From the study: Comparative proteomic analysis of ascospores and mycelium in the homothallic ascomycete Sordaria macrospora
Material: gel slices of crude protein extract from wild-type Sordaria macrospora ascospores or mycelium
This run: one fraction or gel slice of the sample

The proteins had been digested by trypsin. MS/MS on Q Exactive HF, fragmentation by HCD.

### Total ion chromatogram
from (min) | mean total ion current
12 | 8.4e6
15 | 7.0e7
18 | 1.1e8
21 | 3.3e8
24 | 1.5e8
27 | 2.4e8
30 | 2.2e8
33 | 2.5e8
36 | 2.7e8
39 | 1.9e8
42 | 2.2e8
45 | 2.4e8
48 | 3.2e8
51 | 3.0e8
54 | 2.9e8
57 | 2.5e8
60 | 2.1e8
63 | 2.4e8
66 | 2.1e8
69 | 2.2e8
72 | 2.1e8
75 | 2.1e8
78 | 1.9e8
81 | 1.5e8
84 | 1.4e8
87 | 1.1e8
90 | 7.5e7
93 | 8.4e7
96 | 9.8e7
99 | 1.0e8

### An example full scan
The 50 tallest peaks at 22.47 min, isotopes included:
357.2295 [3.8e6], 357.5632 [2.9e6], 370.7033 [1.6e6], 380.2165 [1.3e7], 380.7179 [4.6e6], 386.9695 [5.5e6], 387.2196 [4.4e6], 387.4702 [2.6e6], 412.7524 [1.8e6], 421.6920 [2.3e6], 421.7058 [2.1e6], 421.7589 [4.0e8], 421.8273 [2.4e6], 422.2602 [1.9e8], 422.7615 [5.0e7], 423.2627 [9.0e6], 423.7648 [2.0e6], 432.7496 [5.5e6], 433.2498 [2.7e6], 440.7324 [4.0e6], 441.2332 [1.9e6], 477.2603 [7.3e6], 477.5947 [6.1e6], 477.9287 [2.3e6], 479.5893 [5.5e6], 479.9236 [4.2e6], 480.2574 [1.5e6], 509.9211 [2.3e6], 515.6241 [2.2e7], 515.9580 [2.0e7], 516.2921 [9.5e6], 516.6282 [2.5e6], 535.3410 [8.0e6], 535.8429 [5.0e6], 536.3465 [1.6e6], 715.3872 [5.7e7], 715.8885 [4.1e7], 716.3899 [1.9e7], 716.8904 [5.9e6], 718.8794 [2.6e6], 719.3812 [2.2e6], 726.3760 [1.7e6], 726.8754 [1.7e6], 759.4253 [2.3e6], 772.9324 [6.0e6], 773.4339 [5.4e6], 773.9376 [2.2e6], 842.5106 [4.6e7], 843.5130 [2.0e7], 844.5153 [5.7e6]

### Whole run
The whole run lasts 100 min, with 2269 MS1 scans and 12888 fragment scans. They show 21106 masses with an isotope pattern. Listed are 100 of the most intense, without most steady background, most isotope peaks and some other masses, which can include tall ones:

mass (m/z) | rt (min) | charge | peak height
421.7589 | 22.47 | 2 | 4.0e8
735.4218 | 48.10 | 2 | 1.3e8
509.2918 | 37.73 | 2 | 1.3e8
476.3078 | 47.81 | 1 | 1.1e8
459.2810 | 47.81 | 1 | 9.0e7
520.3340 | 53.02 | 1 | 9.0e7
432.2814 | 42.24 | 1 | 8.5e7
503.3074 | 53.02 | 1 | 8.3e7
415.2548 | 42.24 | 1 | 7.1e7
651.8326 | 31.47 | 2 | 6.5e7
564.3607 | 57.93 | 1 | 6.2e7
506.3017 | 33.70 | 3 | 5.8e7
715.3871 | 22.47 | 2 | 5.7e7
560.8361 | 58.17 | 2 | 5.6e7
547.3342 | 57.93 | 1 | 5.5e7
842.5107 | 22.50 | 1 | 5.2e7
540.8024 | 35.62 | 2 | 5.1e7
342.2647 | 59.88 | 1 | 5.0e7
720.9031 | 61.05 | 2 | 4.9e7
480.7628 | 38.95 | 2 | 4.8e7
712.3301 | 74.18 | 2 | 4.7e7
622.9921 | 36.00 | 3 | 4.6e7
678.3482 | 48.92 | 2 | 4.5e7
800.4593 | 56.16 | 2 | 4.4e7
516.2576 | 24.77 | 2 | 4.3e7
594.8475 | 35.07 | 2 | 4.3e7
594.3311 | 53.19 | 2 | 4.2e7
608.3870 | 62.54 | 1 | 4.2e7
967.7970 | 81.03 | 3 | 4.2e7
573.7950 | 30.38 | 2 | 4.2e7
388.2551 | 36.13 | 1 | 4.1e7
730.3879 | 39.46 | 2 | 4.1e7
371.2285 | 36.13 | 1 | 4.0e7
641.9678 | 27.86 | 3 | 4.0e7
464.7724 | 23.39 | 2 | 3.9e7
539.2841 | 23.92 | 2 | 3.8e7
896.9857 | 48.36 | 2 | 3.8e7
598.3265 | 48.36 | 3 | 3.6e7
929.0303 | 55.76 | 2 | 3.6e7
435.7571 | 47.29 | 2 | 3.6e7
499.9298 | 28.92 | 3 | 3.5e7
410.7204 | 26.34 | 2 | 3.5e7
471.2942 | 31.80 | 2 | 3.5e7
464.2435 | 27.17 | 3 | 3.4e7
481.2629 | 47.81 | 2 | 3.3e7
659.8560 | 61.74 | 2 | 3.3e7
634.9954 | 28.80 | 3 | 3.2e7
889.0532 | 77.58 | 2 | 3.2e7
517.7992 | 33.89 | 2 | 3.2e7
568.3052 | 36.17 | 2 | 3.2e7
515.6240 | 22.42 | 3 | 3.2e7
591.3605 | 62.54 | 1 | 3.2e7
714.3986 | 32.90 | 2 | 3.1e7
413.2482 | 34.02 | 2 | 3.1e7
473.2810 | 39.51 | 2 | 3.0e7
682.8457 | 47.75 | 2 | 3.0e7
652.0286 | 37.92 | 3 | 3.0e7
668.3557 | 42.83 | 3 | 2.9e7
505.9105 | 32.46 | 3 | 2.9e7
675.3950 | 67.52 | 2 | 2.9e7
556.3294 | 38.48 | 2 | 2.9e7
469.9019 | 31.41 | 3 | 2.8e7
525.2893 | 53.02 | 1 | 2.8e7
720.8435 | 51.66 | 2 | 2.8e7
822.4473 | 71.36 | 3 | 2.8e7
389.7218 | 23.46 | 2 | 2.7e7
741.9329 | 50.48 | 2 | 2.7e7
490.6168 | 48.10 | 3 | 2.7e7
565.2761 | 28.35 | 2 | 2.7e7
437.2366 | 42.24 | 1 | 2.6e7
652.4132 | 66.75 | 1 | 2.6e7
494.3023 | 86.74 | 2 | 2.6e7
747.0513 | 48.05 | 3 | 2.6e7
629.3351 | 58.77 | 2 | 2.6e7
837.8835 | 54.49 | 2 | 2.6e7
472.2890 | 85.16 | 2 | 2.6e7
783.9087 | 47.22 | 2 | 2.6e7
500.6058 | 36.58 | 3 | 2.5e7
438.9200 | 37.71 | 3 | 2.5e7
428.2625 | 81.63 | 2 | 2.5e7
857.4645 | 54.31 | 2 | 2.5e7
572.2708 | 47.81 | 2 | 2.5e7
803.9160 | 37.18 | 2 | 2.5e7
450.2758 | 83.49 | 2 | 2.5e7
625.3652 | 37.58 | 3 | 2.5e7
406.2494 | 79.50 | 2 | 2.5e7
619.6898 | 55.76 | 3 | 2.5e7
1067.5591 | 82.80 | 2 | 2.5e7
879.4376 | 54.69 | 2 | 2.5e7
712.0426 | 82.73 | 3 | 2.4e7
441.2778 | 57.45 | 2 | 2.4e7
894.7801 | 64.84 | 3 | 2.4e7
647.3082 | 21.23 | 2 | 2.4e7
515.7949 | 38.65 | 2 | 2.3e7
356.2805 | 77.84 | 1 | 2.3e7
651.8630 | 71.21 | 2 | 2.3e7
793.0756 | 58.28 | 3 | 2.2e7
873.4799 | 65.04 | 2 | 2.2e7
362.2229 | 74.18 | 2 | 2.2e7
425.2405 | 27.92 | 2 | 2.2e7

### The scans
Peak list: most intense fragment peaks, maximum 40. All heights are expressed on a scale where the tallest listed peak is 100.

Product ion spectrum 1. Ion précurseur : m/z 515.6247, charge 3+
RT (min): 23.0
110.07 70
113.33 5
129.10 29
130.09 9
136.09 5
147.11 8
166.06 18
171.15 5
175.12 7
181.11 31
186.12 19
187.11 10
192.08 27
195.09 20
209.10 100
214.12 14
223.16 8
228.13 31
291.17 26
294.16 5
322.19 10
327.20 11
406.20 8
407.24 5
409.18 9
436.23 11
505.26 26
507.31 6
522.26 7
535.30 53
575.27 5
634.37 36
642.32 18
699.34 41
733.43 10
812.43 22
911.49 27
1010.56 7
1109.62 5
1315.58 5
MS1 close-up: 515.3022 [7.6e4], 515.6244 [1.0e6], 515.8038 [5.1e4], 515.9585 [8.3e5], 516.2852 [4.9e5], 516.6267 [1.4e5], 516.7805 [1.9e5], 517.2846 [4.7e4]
Best match: AHINVVVIGHVDSGK
Estimated confidence: 99%
Protein: Elongation factor 1-alpha (TEF, Q09069)
Fragment matches:
imm H 110.07
y_1-H2O 129.10
y_1-NH3 130.09
y_1 147.11
a_2 181.11
y_2-H2O 186.12
y_2-NH3 187.11
y_4-NH3++ 195.09
b_2 209.10
int NV 214.12
int IN 228.13
y_3 291.17
int GHV 294.16
b_3 322.19
int INV 327.20
y_4 406.20
int VIGH 407.24
int GHVD 409.18
b_4 436.23
y_5 505.26
a_5 507.31
b_5 535.30
b_6 634.37
y_6 642.32
y_7 699.34
b_7 733.43
y_8 812.43
y_9 911.49
y_10 1010.56
y_11 1109.62

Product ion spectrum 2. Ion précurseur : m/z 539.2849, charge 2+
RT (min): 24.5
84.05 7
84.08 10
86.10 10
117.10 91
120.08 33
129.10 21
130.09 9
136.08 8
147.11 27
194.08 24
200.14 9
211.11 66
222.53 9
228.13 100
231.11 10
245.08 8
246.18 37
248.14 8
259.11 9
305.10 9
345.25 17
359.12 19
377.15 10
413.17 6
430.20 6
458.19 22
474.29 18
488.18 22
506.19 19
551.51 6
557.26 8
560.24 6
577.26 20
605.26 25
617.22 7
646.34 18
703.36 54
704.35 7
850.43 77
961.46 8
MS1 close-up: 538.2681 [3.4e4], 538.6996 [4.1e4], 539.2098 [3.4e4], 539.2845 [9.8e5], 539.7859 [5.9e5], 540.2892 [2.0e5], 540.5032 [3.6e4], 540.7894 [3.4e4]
Best match: VQFGGDEVVK
Estimated confidence: 99%
Protein: Malate dehydrogenase (SMACR_07106, A0A8S8ZPP0)
Fragment matches:
imm E-H2O 84.05
imm K-NH3 84.08
imm F 120.08
y_1-H2O 129.10
y_1-NH3 130.09
y_1 147.11
a_2 200.14
b_2-NH3 211.11
b_2 228.13
int DE 245.08
y_2 246.18
y_3 345.25
int GGDE 359.12
int FGGD 377.15
y_4 474.29
y_6 646.34
y_7 703.36
y_8 850.43
y_9-NH3 961.46

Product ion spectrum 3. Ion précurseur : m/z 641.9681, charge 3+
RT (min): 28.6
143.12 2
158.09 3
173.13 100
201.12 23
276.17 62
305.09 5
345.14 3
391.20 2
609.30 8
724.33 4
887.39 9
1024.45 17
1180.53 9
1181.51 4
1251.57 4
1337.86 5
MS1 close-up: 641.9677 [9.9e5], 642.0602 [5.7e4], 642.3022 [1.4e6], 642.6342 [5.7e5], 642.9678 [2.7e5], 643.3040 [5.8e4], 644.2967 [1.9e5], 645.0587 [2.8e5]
Best match: TVAGTDQAGVHYDFADTR
Estimated confidence: 99%
Protein: nitric oxide dioxygenase (SMACR_05696, A0A8S8ZP45)
Fragment matches:
y_1-NH3 158.09
a_2 173.13
b_2 201.12
y_2 276.17
int TDQ 345.14
y_3 391.20
y_5 609.30
y_6 724.33
y_7 887.39
y_8 1024.45
y_10 1180.53
y_11 1251.57

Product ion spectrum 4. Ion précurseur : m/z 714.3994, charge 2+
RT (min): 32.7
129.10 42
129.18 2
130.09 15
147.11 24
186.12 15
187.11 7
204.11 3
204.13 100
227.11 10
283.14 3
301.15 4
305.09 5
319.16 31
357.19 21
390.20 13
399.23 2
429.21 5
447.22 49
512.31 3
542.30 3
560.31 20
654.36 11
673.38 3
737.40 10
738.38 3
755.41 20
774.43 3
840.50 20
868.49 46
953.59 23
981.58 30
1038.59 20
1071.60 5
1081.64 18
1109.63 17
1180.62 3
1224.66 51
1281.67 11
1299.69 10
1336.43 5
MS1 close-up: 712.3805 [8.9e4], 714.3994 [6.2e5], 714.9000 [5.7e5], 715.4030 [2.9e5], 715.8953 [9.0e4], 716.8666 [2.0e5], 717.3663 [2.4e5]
Best match: [Acetyl]-ASRPTVTIIGADGK
Estimated confidence: 99%
Protein: Large ribosomal subunit protein uL4 C-terminal domain-containing protein (SMACR_02606, A0A8S9A057)
Fragment matches:
y_1-H2O 129.10
y_1-NH3 130.09
y_1 147.11
y_2-H2O 186.12
y_2-NH3 187.11
y_2 204.13
y_3-H2O 301.15
y_3 319.16
b_3 357.19
y_4 390.20
int PTVT 399.23
y_5-H2O 429.21
y_5 447.22
y_6-H2O 542.30
y_6 560.31
b_6 654.36
y_7 673.38
b_7-H2O 737.40
b_7-NH3 738.38
b_7 755.41
y_8 774.43
a_8 840.50
b_8 868.49
a_9 953.59
b_9 981.58
b_10 1038.59
y_11 1071.60
a_11 1081.64
b_11 1109.63
b_12 1224.66
b_13 1281.67

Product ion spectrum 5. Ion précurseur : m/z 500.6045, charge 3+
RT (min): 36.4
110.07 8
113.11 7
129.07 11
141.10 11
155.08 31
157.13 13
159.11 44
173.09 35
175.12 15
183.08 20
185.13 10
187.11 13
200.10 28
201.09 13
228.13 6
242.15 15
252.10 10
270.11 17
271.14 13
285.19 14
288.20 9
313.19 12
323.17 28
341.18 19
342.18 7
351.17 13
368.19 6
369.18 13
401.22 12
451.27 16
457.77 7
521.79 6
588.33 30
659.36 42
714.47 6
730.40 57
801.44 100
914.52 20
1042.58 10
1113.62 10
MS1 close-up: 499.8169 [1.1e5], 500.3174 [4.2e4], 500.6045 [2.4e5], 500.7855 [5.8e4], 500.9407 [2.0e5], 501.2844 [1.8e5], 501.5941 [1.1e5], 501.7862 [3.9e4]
Best match: EASVAGAIAAAHYIR
Estimated confidence: 99%
Protein: Fructose-bisphosphate aldolase (SMACR_08213, A0A8S8ZDL3)
Fragment matches:
imm H 110.07
int AG 129.07
int AI-CO 157.13
int SV-CO 159.11
a_2 173.09
y_1 175.12
b_2-H2O 183.08
int AI 185.13
int SV 187.11
int AGA 200.10
b_2 201.09
int VAG 228.13
int GAI 242.15
b_3-H2O 270.11
y_2 288.20
int AGAI 313.19
b_4-H2O 369.18
y_7++ 401.22
y_3 451.27
y_8++ 457.77
y_10++ 521.79
y_4 588.33
y_5 659.36
y_6 730.40
y_7 801.44
y_8 914.52
y_10 1042.58
y_11 1113.62

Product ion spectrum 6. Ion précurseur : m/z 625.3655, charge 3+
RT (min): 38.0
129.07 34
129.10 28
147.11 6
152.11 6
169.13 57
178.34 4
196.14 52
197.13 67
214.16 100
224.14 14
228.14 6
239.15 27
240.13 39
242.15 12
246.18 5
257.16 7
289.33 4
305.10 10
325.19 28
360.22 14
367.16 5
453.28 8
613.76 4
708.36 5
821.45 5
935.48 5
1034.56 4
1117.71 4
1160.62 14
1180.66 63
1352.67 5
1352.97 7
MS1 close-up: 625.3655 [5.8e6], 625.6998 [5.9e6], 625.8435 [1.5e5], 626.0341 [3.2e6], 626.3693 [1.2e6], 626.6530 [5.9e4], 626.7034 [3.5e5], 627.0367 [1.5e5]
Best match: QIPVQKPGPDEVLINVK
Estimated confidence: 90%
Protein: alcohol dehydrogenase (SMACR_02442, A0A8S8ZTK0)
Fragment matches:
y_1-H2O 129.10
y_1 147.11
a_2 214.16
b_2-H2O 224.14
b_2 242.15
y_2 246.18
int PVQ 325.19
y_3 360.22
int PGPD 367.16
int PVQK 453.28
y_11 1180.66

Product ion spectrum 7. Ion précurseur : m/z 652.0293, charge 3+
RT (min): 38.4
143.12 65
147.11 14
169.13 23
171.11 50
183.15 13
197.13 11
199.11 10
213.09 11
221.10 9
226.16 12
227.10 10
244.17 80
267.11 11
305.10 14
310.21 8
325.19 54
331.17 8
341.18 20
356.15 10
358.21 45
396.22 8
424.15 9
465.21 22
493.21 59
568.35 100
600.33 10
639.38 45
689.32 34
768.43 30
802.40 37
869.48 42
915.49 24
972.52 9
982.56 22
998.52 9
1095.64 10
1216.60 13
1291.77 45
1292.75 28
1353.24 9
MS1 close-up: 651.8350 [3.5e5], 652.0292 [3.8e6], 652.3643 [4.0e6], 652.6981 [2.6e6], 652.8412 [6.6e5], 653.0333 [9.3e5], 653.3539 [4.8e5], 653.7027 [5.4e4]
Best match: VAPEEHPVLLTEAPINPK
Estimated confidence: 99%
Protein: Actin (SMACR_04416, A0A8S8ZT67)
Fragment matches:
a_2 143.12
y_1 147.11
int PV-CO 169.13
b_2 171.11
int PV 197.13
int PE-CO 199.11
y_2-H2O 226.16
int PE 227.10
y_2 244.17
int EH 267.11
int PVL 310.21
int PIN 325.19
y_3-NH3 341.18
int PEE 356.15
y_3 358.21
int APIN 396.22
int PEEH 493.21
y_5 568.35
y_6 639.38
int PEEHPV 689.32
y_7 768.43
y_8 869.48
b_9 972.52
y_9 982.56
y_10 1095.64
y_12 1291.77

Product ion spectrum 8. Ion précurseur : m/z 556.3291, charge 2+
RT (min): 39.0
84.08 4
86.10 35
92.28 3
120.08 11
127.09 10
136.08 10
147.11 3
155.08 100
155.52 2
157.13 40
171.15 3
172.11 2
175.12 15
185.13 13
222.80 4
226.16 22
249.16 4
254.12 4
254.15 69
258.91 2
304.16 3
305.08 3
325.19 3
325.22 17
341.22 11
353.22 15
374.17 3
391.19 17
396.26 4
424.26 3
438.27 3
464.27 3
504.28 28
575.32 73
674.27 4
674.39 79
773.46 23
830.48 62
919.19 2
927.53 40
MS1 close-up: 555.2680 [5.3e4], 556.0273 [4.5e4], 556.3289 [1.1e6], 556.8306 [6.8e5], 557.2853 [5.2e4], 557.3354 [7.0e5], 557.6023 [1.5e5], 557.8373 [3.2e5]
Best match: ALPGVVALSER
Estimated confidence: 99%
Protein: Phosphoglycerate kinase (SMACR_03048, A0A8S8ZW14)
Fragment matches:
imm L/I 86.10
int PG-CO 127.09
int PG 155.08
a_2 157.13
y_1 175.12
b_2 185.13
int PGV 254.15
y_2 304.16
int PGVV 353.22
y_3-NH3 374.17
y_3 391.19
int PGVVA 424.26
b_5 438.27
y_9++ 464.27
y_4 504.28
y_5 575.32
y_6 674.39
y_7 773.46
y_8 830.48
y_9 927.53

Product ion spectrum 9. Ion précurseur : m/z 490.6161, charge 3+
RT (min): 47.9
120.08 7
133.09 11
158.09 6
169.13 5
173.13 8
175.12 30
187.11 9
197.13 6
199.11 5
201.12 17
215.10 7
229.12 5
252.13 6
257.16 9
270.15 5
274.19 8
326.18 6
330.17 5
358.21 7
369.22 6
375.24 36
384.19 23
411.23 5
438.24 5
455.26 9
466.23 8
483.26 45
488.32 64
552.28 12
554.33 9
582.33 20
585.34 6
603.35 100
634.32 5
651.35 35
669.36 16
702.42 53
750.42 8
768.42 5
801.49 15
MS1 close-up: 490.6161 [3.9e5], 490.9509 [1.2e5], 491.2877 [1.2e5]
Best match: VPTANVSVVDLTVR
Estimated confidence: 98%
Protein: Glyceraldehyde-3-phosphate dehydrogenase (GPD, Q8WZN0)
Fragment matches:
y_1-NH3 158.09
a_2 169.13
int TV-CO 173.13
y_1 175.12
int VS 187.11
b_2 197.13
int PT 199.11
int TV 201.12
int VD 215.10
int DL 229.12
int PTA-H2O 252.13
y_2-NH3 257.16
int PTA 270.15
y_2 274.19
int DLT 330.17
y_3-NH3 358.21
b_4 369.22
y_3 375.24
int PTAN 384.19
a_5 455.26
b_5-NH3 466.23
b_5 483.26
y_4 488.32
a_6 554.33
b_6 582.33
y_5-H2O 585.34
y_5 603.35
b_7-H2O 651.35
b_7 669.36
y_6 702.42
b_8-H2O 750.42
b_8 768.42
y_7 801.49

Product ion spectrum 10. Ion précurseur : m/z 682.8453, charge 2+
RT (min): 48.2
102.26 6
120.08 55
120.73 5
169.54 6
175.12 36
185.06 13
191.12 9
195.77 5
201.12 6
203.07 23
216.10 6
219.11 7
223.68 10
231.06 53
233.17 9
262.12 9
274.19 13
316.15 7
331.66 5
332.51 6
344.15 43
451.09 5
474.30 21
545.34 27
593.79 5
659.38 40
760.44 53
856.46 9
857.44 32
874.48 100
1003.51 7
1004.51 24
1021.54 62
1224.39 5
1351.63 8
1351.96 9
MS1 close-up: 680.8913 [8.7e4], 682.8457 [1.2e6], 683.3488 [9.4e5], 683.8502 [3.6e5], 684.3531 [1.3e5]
Best match: DDLFNTNASIVR
Estimated confidence: 99%
Protein: Malate dehydrogenase (SMACR_08400, A0A8S8ZBS2)
Fragment matches:
imm F 120.08
y_1 175.12
int SI 201.12
a_2 203.07
int NT 216.10
b_2 231.06
int FN 262.12
y_2 274.19
a_3 316.15
b_3 344.15
y_4 474.30
y_5 545.34
y_6 659.38
y_7 760.44
y_8-H2O 856.46
y_8-NH3 857.44
y_8 874.48
y_9-H2O 1003.51
y_9-NH3 1004.51
y_9 1021.54

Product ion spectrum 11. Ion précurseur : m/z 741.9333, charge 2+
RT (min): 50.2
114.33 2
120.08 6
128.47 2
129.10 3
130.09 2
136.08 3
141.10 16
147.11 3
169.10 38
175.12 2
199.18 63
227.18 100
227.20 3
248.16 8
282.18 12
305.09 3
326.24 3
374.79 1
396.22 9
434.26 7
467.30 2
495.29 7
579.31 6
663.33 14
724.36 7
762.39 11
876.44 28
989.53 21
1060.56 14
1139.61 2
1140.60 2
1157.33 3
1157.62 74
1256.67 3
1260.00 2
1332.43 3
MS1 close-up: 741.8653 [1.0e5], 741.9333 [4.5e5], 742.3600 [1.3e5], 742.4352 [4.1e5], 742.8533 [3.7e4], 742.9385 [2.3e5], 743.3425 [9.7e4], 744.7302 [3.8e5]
Best match: LLVPAINVNDSVTK
Estimated confidence: 99%
Protein: Adenosylhomocysteinase (SMACR_03032, A0A8S8ZTV9)
Fragment matches:
y_1-H2O 129.10
y_1-NH3 130.09
int PA-CO 141.10
y_1 147.11
int PA 169.10
a_2 199.18
b_2 227.18
y_2 248.16
int PAI 282.18
b_3 326.24
int PAIN 396.22
y_4 434.26
int PAINV 495.29
y_11++ 579.31
y_6 663.33
y_7 762.39
y_8 876.44
y_9 989.53
y_10 1060.56
y_11-H2O 1139.61
y_11-NH3 1140.60
y_11 1157.62
y_12 1256.67

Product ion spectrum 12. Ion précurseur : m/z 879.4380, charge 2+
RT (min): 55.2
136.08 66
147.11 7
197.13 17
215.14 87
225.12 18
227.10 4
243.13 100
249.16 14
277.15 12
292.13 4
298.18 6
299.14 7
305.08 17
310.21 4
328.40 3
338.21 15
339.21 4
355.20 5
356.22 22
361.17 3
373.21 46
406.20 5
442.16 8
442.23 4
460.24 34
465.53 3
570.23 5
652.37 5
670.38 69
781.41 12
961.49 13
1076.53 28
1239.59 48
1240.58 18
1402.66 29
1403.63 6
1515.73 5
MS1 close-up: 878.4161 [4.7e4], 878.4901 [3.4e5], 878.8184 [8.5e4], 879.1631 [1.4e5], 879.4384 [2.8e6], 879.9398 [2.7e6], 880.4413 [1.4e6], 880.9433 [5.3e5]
Best match: ELLYYDYQPLSPEK
Estimated confidence: 99%
Protein: Formate dehydrogenase (SMACR_02657, A0A8S9A2M9)
Fragment matches:
imm Y 136.08
y_1 147.11
a_2 215.14
b_2-H2O 225.12
int PE 227.10
b_2 243.13
int LY-CO 249.16
int LY 277.15
int YQ 292.13
int PLS 298.18
b_3-H2O 338.21
int QPL 339.21
y_3-H2O 355.20
b_3 356.22
y_3 373.21
int YYD 442.16
y_4-H2O 442.23
y_4 460.24
y_6-H2O 652.37
y_6 670.38
y_7-NH3 781.41
y_8 961.49
y_9 1076.53
y_10 1239.59
y_11 1402.66
y_12 1515.73

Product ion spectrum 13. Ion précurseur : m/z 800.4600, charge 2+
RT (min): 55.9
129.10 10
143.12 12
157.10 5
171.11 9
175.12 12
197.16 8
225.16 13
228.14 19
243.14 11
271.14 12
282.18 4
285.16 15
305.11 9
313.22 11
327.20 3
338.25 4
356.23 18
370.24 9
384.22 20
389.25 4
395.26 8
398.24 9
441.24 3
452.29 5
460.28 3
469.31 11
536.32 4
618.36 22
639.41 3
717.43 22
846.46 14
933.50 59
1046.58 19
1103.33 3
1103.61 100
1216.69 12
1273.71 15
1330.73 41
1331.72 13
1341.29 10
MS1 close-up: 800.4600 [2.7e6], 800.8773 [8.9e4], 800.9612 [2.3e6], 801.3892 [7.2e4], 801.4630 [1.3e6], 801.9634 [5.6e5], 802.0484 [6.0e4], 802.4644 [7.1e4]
Best match: GVIGGIGLSEVSAATIR
Estimated confidence: 99%
Protein: NADP-dependent oxidoreductase domain-containing protein (SMACR_00518, A0A8S9A5I5)
Fragment matches:
a_2 129.10
int IG-CO 143.12
b_2 157.10
int IG 171.11
y_1 175.12
int IGG 228.14
int GGIG 285.16
b_4 327.20
a_5 356.23
b_5 384.22
y_3 389.25
y_4 460.28
b_7-H2O 536.32
y_6 618.36
y_7 717.43
y_8 846.46
y_9 933.50
y_10 1046.58
y_11 1103.61
y_12 1216.69
y_13 1273.71
y_14 1330.73

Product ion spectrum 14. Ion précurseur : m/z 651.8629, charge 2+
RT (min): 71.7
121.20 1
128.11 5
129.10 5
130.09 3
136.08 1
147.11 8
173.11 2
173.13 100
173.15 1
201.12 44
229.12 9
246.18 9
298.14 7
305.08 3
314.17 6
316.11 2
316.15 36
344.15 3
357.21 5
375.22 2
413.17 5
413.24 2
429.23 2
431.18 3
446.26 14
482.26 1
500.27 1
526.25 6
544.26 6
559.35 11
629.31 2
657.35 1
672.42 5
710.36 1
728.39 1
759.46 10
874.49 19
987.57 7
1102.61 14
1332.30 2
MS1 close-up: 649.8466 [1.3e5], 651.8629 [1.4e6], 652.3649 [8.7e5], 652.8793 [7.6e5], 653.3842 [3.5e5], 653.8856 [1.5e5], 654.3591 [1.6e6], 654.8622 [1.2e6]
Best match: SLDLDSIIAEVK
Estimated confidence: 99%
Protein: Keratin, type II cytoskeletal 1 (KRT1, P04264, Homo sapiens) (or a close relative), a common contaminant
Fragment matches:
y_1-H2O 129.10
y_1-NH3 130.09
y_1 147.11
a_2 173.13
b_2 201.12
int LD 229.12
y_2 246.18
b_3-H2O 298.14
int IAE 314.17
b_3 316.15
int DLD 344.15
y_3-H2O 357.21
y_3 375.22
b_4 429.23
int DLDS 431.18
y_4 446.26
b_5-H2O 526.25
b_5 544.26
y_5 559.35
y_6 672.42
y_7 759.46
y_8 874.49
y_9 987.57
y_10 1102.61

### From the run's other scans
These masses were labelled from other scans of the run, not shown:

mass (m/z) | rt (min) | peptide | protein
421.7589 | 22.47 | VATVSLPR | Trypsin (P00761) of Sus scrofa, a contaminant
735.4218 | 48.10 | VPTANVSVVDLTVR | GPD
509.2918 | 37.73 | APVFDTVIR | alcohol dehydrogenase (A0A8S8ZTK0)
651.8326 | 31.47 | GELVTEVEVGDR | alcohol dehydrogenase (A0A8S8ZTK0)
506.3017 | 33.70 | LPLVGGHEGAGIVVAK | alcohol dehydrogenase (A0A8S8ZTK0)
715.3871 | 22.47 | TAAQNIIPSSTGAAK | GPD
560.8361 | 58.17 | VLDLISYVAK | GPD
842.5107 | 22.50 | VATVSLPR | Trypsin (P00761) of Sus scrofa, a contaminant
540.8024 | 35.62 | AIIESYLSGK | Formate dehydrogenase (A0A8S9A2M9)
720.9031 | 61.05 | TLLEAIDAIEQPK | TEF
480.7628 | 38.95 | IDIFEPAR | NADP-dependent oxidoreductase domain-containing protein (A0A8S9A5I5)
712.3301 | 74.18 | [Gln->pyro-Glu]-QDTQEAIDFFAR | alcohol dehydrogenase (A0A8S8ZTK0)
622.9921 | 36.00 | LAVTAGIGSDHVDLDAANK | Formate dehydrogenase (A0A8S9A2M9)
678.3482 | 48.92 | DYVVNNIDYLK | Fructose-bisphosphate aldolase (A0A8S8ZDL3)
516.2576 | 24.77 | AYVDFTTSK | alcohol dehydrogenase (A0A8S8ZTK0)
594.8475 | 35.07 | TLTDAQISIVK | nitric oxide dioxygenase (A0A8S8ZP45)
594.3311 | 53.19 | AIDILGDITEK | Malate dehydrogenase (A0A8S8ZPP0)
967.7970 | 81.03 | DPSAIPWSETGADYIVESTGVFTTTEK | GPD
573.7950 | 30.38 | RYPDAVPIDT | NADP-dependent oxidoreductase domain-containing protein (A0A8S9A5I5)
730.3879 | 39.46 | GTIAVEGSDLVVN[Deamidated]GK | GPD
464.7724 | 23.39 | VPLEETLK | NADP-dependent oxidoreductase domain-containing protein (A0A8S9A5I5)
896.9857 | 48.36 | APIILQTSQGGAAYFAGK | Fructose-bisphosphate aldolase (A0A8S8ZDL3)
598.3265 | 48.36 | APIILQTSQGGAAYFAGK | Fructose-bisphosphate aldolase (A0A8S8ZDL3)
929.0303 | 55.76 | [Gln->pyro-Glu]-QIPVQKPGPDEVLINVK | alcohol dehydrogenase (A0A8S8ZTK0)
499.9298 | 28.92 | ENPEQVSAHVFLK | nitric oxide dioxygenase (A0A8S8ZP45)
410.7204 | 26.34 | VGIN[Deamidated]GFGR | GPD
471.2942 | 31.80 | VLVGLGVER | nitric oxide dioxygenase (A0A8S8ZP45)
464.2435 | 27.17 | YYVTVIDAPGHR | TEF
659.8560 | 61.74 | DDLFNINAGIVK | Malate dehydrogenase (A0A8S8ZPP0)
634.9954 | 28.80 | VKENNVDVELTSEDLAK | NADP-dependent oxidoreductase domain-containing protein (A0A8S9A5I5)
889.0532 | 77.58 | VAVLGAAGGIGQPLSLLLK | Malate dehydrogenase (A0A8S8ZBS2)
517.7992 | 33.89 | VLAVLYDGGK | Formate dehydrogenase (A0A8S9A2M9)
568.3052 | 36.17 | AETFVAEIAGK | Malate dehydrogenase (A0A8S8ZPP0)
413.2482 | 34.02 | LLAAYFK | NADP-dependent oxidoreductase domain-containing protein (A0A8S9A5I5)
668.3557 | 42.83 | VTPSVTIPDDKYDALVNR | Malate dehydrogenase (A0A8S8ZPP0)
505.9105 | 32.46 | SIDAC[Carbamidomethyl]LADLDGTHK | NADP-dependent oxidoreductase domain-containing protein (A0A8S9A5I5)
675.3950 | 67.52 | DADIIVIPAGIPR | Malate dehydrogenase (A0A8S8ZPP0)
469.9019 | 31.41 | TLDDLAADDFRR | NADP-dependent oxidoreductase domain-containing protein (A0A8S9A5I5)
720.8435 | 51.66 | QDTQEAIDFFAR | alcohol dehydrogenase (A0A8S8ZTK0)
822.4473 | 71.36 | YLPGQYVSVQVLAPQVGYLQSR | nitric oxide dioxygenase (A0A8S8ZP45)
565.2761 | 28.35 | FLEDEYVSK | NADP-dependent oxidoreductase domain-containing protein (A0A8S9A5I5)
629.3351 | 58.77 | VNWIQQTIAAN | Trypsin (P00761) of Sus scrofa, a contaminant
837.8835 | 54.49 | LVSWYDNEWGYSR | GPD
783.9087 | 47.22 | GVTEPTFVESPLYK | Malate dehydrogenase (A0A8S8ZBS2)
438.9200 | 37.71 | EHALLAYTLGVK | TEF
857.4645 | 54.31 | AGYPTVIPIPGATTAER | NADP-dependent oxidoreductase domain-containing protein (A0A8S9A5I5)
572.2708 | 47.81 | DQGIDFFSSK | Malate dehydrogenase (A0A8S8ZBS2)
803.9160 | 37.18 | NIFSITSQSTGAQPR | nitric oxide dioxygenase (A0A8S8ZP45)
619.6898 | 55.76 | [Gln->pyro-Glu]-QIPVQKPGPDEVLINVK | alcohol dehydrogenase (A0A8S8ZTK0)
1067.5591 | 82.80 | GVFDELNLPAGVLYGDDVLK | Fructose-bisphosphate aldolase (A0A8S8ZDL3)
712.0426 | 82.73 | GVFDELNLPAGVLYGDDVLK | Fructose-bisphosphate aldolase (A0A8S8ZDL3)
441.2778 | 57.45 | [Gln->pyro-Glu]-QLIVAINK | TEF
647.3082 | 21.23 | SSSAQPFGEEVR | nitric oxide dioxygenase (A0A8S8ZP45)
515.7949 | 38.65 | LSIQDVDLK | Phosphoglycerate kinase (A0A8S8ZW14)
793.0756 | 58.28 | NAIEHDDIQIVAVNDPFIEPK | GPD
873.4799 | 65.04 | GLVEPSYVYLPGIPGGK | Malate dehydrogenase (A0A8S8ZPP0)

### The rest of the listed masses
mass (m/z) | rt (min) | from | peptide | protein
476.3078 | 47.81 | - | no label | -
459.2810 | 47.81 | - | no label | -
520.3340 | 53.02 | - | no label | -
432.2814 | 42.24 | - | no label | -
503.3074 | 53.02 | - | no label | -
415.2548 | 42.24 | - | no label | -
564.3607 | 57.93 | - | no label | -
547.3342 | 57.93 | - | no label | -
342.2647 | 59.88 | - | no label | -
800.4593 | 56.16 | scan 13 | GVIGGIGLSEVSAATIR | NADP-dependent oxidoreductase domain-containing protein (A0A8S9A5I5)
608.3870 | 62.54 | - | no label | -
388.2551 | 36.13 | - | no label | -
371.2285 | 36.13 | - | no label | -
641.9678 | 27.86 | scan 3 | TVAGTDQAGVHYDFADTR | nitric oxide dioxygenase (A0A8S8ZP45)
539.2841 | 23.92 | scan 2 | VQFGGDEVVK | Malate dehydrogenase (A0A8S8ZPP0)
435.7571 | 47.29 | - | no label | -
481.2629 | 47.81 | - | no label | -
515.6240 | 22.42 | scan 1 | AHINVVVIGHVDSGK | TEF
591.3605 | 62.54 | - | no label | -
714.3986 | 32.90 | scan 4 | [Acetyl]-ASRPTVTIIGADGK | Large ribosomal subunit protein uL4 C-terminal domain-containing protein (A0A8S9A057)
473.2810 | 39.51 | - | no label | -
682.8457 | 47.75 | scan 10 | DDLFNTNASIVR | Malate dehydrogenase (A0A8S8ZBS2)
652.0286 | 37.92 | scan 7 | VAPEEHPVLLTEAPINPK | Actin (A0A8S8ZT67)
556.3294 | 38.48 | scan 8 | ALPGVVALSER | Phosphoglycerate kinase (A0A8S8ZW14)
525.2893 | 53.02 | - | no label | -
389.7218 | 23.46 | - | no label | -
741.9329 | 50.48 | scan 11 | LLVPAINVNDSVTK | Adenosylhomocysteinase (A0A8S8ZTV9)
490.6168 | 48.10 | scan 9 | VPTANVSVVDLTVR | GPD
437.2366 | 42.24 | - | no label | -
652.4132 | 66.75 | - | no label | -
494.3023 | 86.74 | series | likely a PEG-type polymer or detergent, in a series with steps of C2H4O | -
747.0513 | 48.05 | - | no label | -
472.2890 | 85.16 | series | likely a PEG-type polymer or detergent, in a series with steps of C2H4O | -
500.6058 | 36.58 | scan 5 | EASVAGAIAAAHYIR | Fructose-bisphosphate aldolase (A0A8S8ZDL3)
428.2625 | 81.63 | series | likely a PEG-type polymer or detergent, in a series with steps of C2H4O | -
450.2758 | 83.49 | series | likely a PEG-type polymer or detergent, in a series with steps of C2H4O | -
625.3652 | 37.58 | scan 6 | QIPVQKPGPDEVLINVK | alcohol dehydrogenase (A0A8S8ZTK0)
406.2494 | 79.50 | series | likely a PEG-type polymer or detergent, in a series with steps of C2H4O | -
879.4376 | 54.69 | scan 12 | ELLYYDYQPLSPEK | Formate dehydrogenase (A0A8S9A2M9)
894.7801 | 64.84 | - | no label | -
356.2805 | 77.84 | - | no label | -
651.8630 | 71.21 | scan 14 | SLDLDSIIAEVK | KRT1 of Homo sapiens (or a close relative), a contaminant
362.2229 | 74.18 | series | likely a PEG-type polymer or detergent, in a series with steps of C2H4O | -
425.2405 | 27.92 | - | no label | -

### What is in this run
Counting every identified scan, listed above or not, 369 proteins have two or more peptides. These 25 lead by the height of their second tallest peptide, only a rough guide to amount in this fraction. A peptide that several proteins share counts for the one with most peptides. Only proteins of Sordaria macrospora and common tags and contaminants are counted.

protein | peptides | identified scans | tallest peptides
Elongation factor 1-alpha (TEF, Q09069) | 23 | 104 | 9.1e7 7.8e7 4.9e7
alcohol dehydrogenase (SMACR_02442, A0A8S8ZTK0) | 19 | 102 | 1.3e8 6.5e7 5.8e7
Glyceraldehyde-3-phosphate dehydrogenase (GPD, Q8WZN0) | 23 | 117 | 1.3e8 5.7e7 5.6e7
Formate dehydrogenase (SMACR_02657, A0A8S9A2M9) | 22 | 68 | 5.1e7 4.6e7 3.2e7
NADP-dependent oxidoreductase domain-containing protein (SMACR_00518, A0A8S9A5I5) | 31 | 115 | 4.8e7 4.4e7 4.2e7
nitric oxide dioxygenase (SMACR_05696, A0A8S8ZP45) | 35 | 123 | 4.3e7 4.0e7 3.5e7
Malate dehydrogenase (SMACR_07106, A0A8S8ZPP0) | 28 | 103 | 4.2e7 3.8e7 3.3e7
Fructose-bisphosphate aldolase (SMACR_08213, A0A8S8ZDL3) | 23 | 81 | 4.5e7 3.8e7 2.5e7
Malate dehydrogenase (SMACR_08400, A0A8S8ZBS2) | 24 | 70 | 3.2e7 3.0e7 2.6e7
Trypsin (P00761, Sus scrofa), a common contaminant | 11 | 42 | 4.0e8 2.6e7 2.1e7
Phosphoglycerate kinase (SMACR_03048, A0A8S8ZW14) | 30 | 89 | 2.9e7 2.3e7 1.7e7
Adenosylhomocysteinase (SMACR_03032, A0A8S8ZTV9) | 20 | 51 | 2.7e7 2.1e7 1.9e7
Small ribosomal subunit protein uS2 (RPS0, A0A8S8ZKC6) | 10 | 22 | 2.2e7 2.1e7 1.7e7
Transaldolase (SMACR_05032, A0A8S9A325) | 26 | 79 | 2.2e7 1.9e7 1.8e7
Large ribosomal subunit protein uL4 C-terminal domain-containing protein (SMACR_02606, A0A8S9A057) | 26 | 70 | 3.1e7 1.9e7 1.8e7
Actin (SMACR_04416, A0A8S8ZT67) | 21 | 59 | 3.0e7 1.8e7 1.7e7
Ketol-acid reductoisomerase, mitochondrial (SMACR_03111, A0A8S8ZUD5) | 21 | 53 | 1.9e7 1.7e7 1.5e7
Uncharacterized protein (SMACR_02671, A0A8S9A356) | 30 | 61 | 1.7e7 1.6e7 1.3e7
Citrate synthase (SMACR_02401, A0A8S8ZFM5) | 20 | 47 | 1.6e7 1.6e7 1.6e7
60S acidic ribosomal protein P0 (SMACR_00356, A0A8S8ZQ76) | 11 | 31 | 1.7e7 1.6e7 1.3e7
6-phosphogluconate dehydrogenase, decarboxylating (SMACR_02832, A0A8S9A005) | 25 | 62 | 1.9e7 1.5e7 1.0e7
ATP-dependent RNA helicase eIF4A (SMACR_00367, A0A8S8ZRD4) | 22 | 48 | 2.1e7 1.4e7 1.4e7
Keratin, type II cytoskeletal 1 (KRT1, P04264, Homo sapiens), a common contaminant | 53 | 102 | 2.3e7 1.3e7 1.2e7
Ribosomal protein L5 homologue (smu4331, Q2WEJ8) | 14 | 28 | 1.7e7 1.3e7 6.2e6
pyridoxal 5'-phosphate synthase (glutamine hydrolyzing) (SMACR_04671, A0A8S8ZUG5) | 18 | 43 | 1.8e7 1.2e7 7.0e6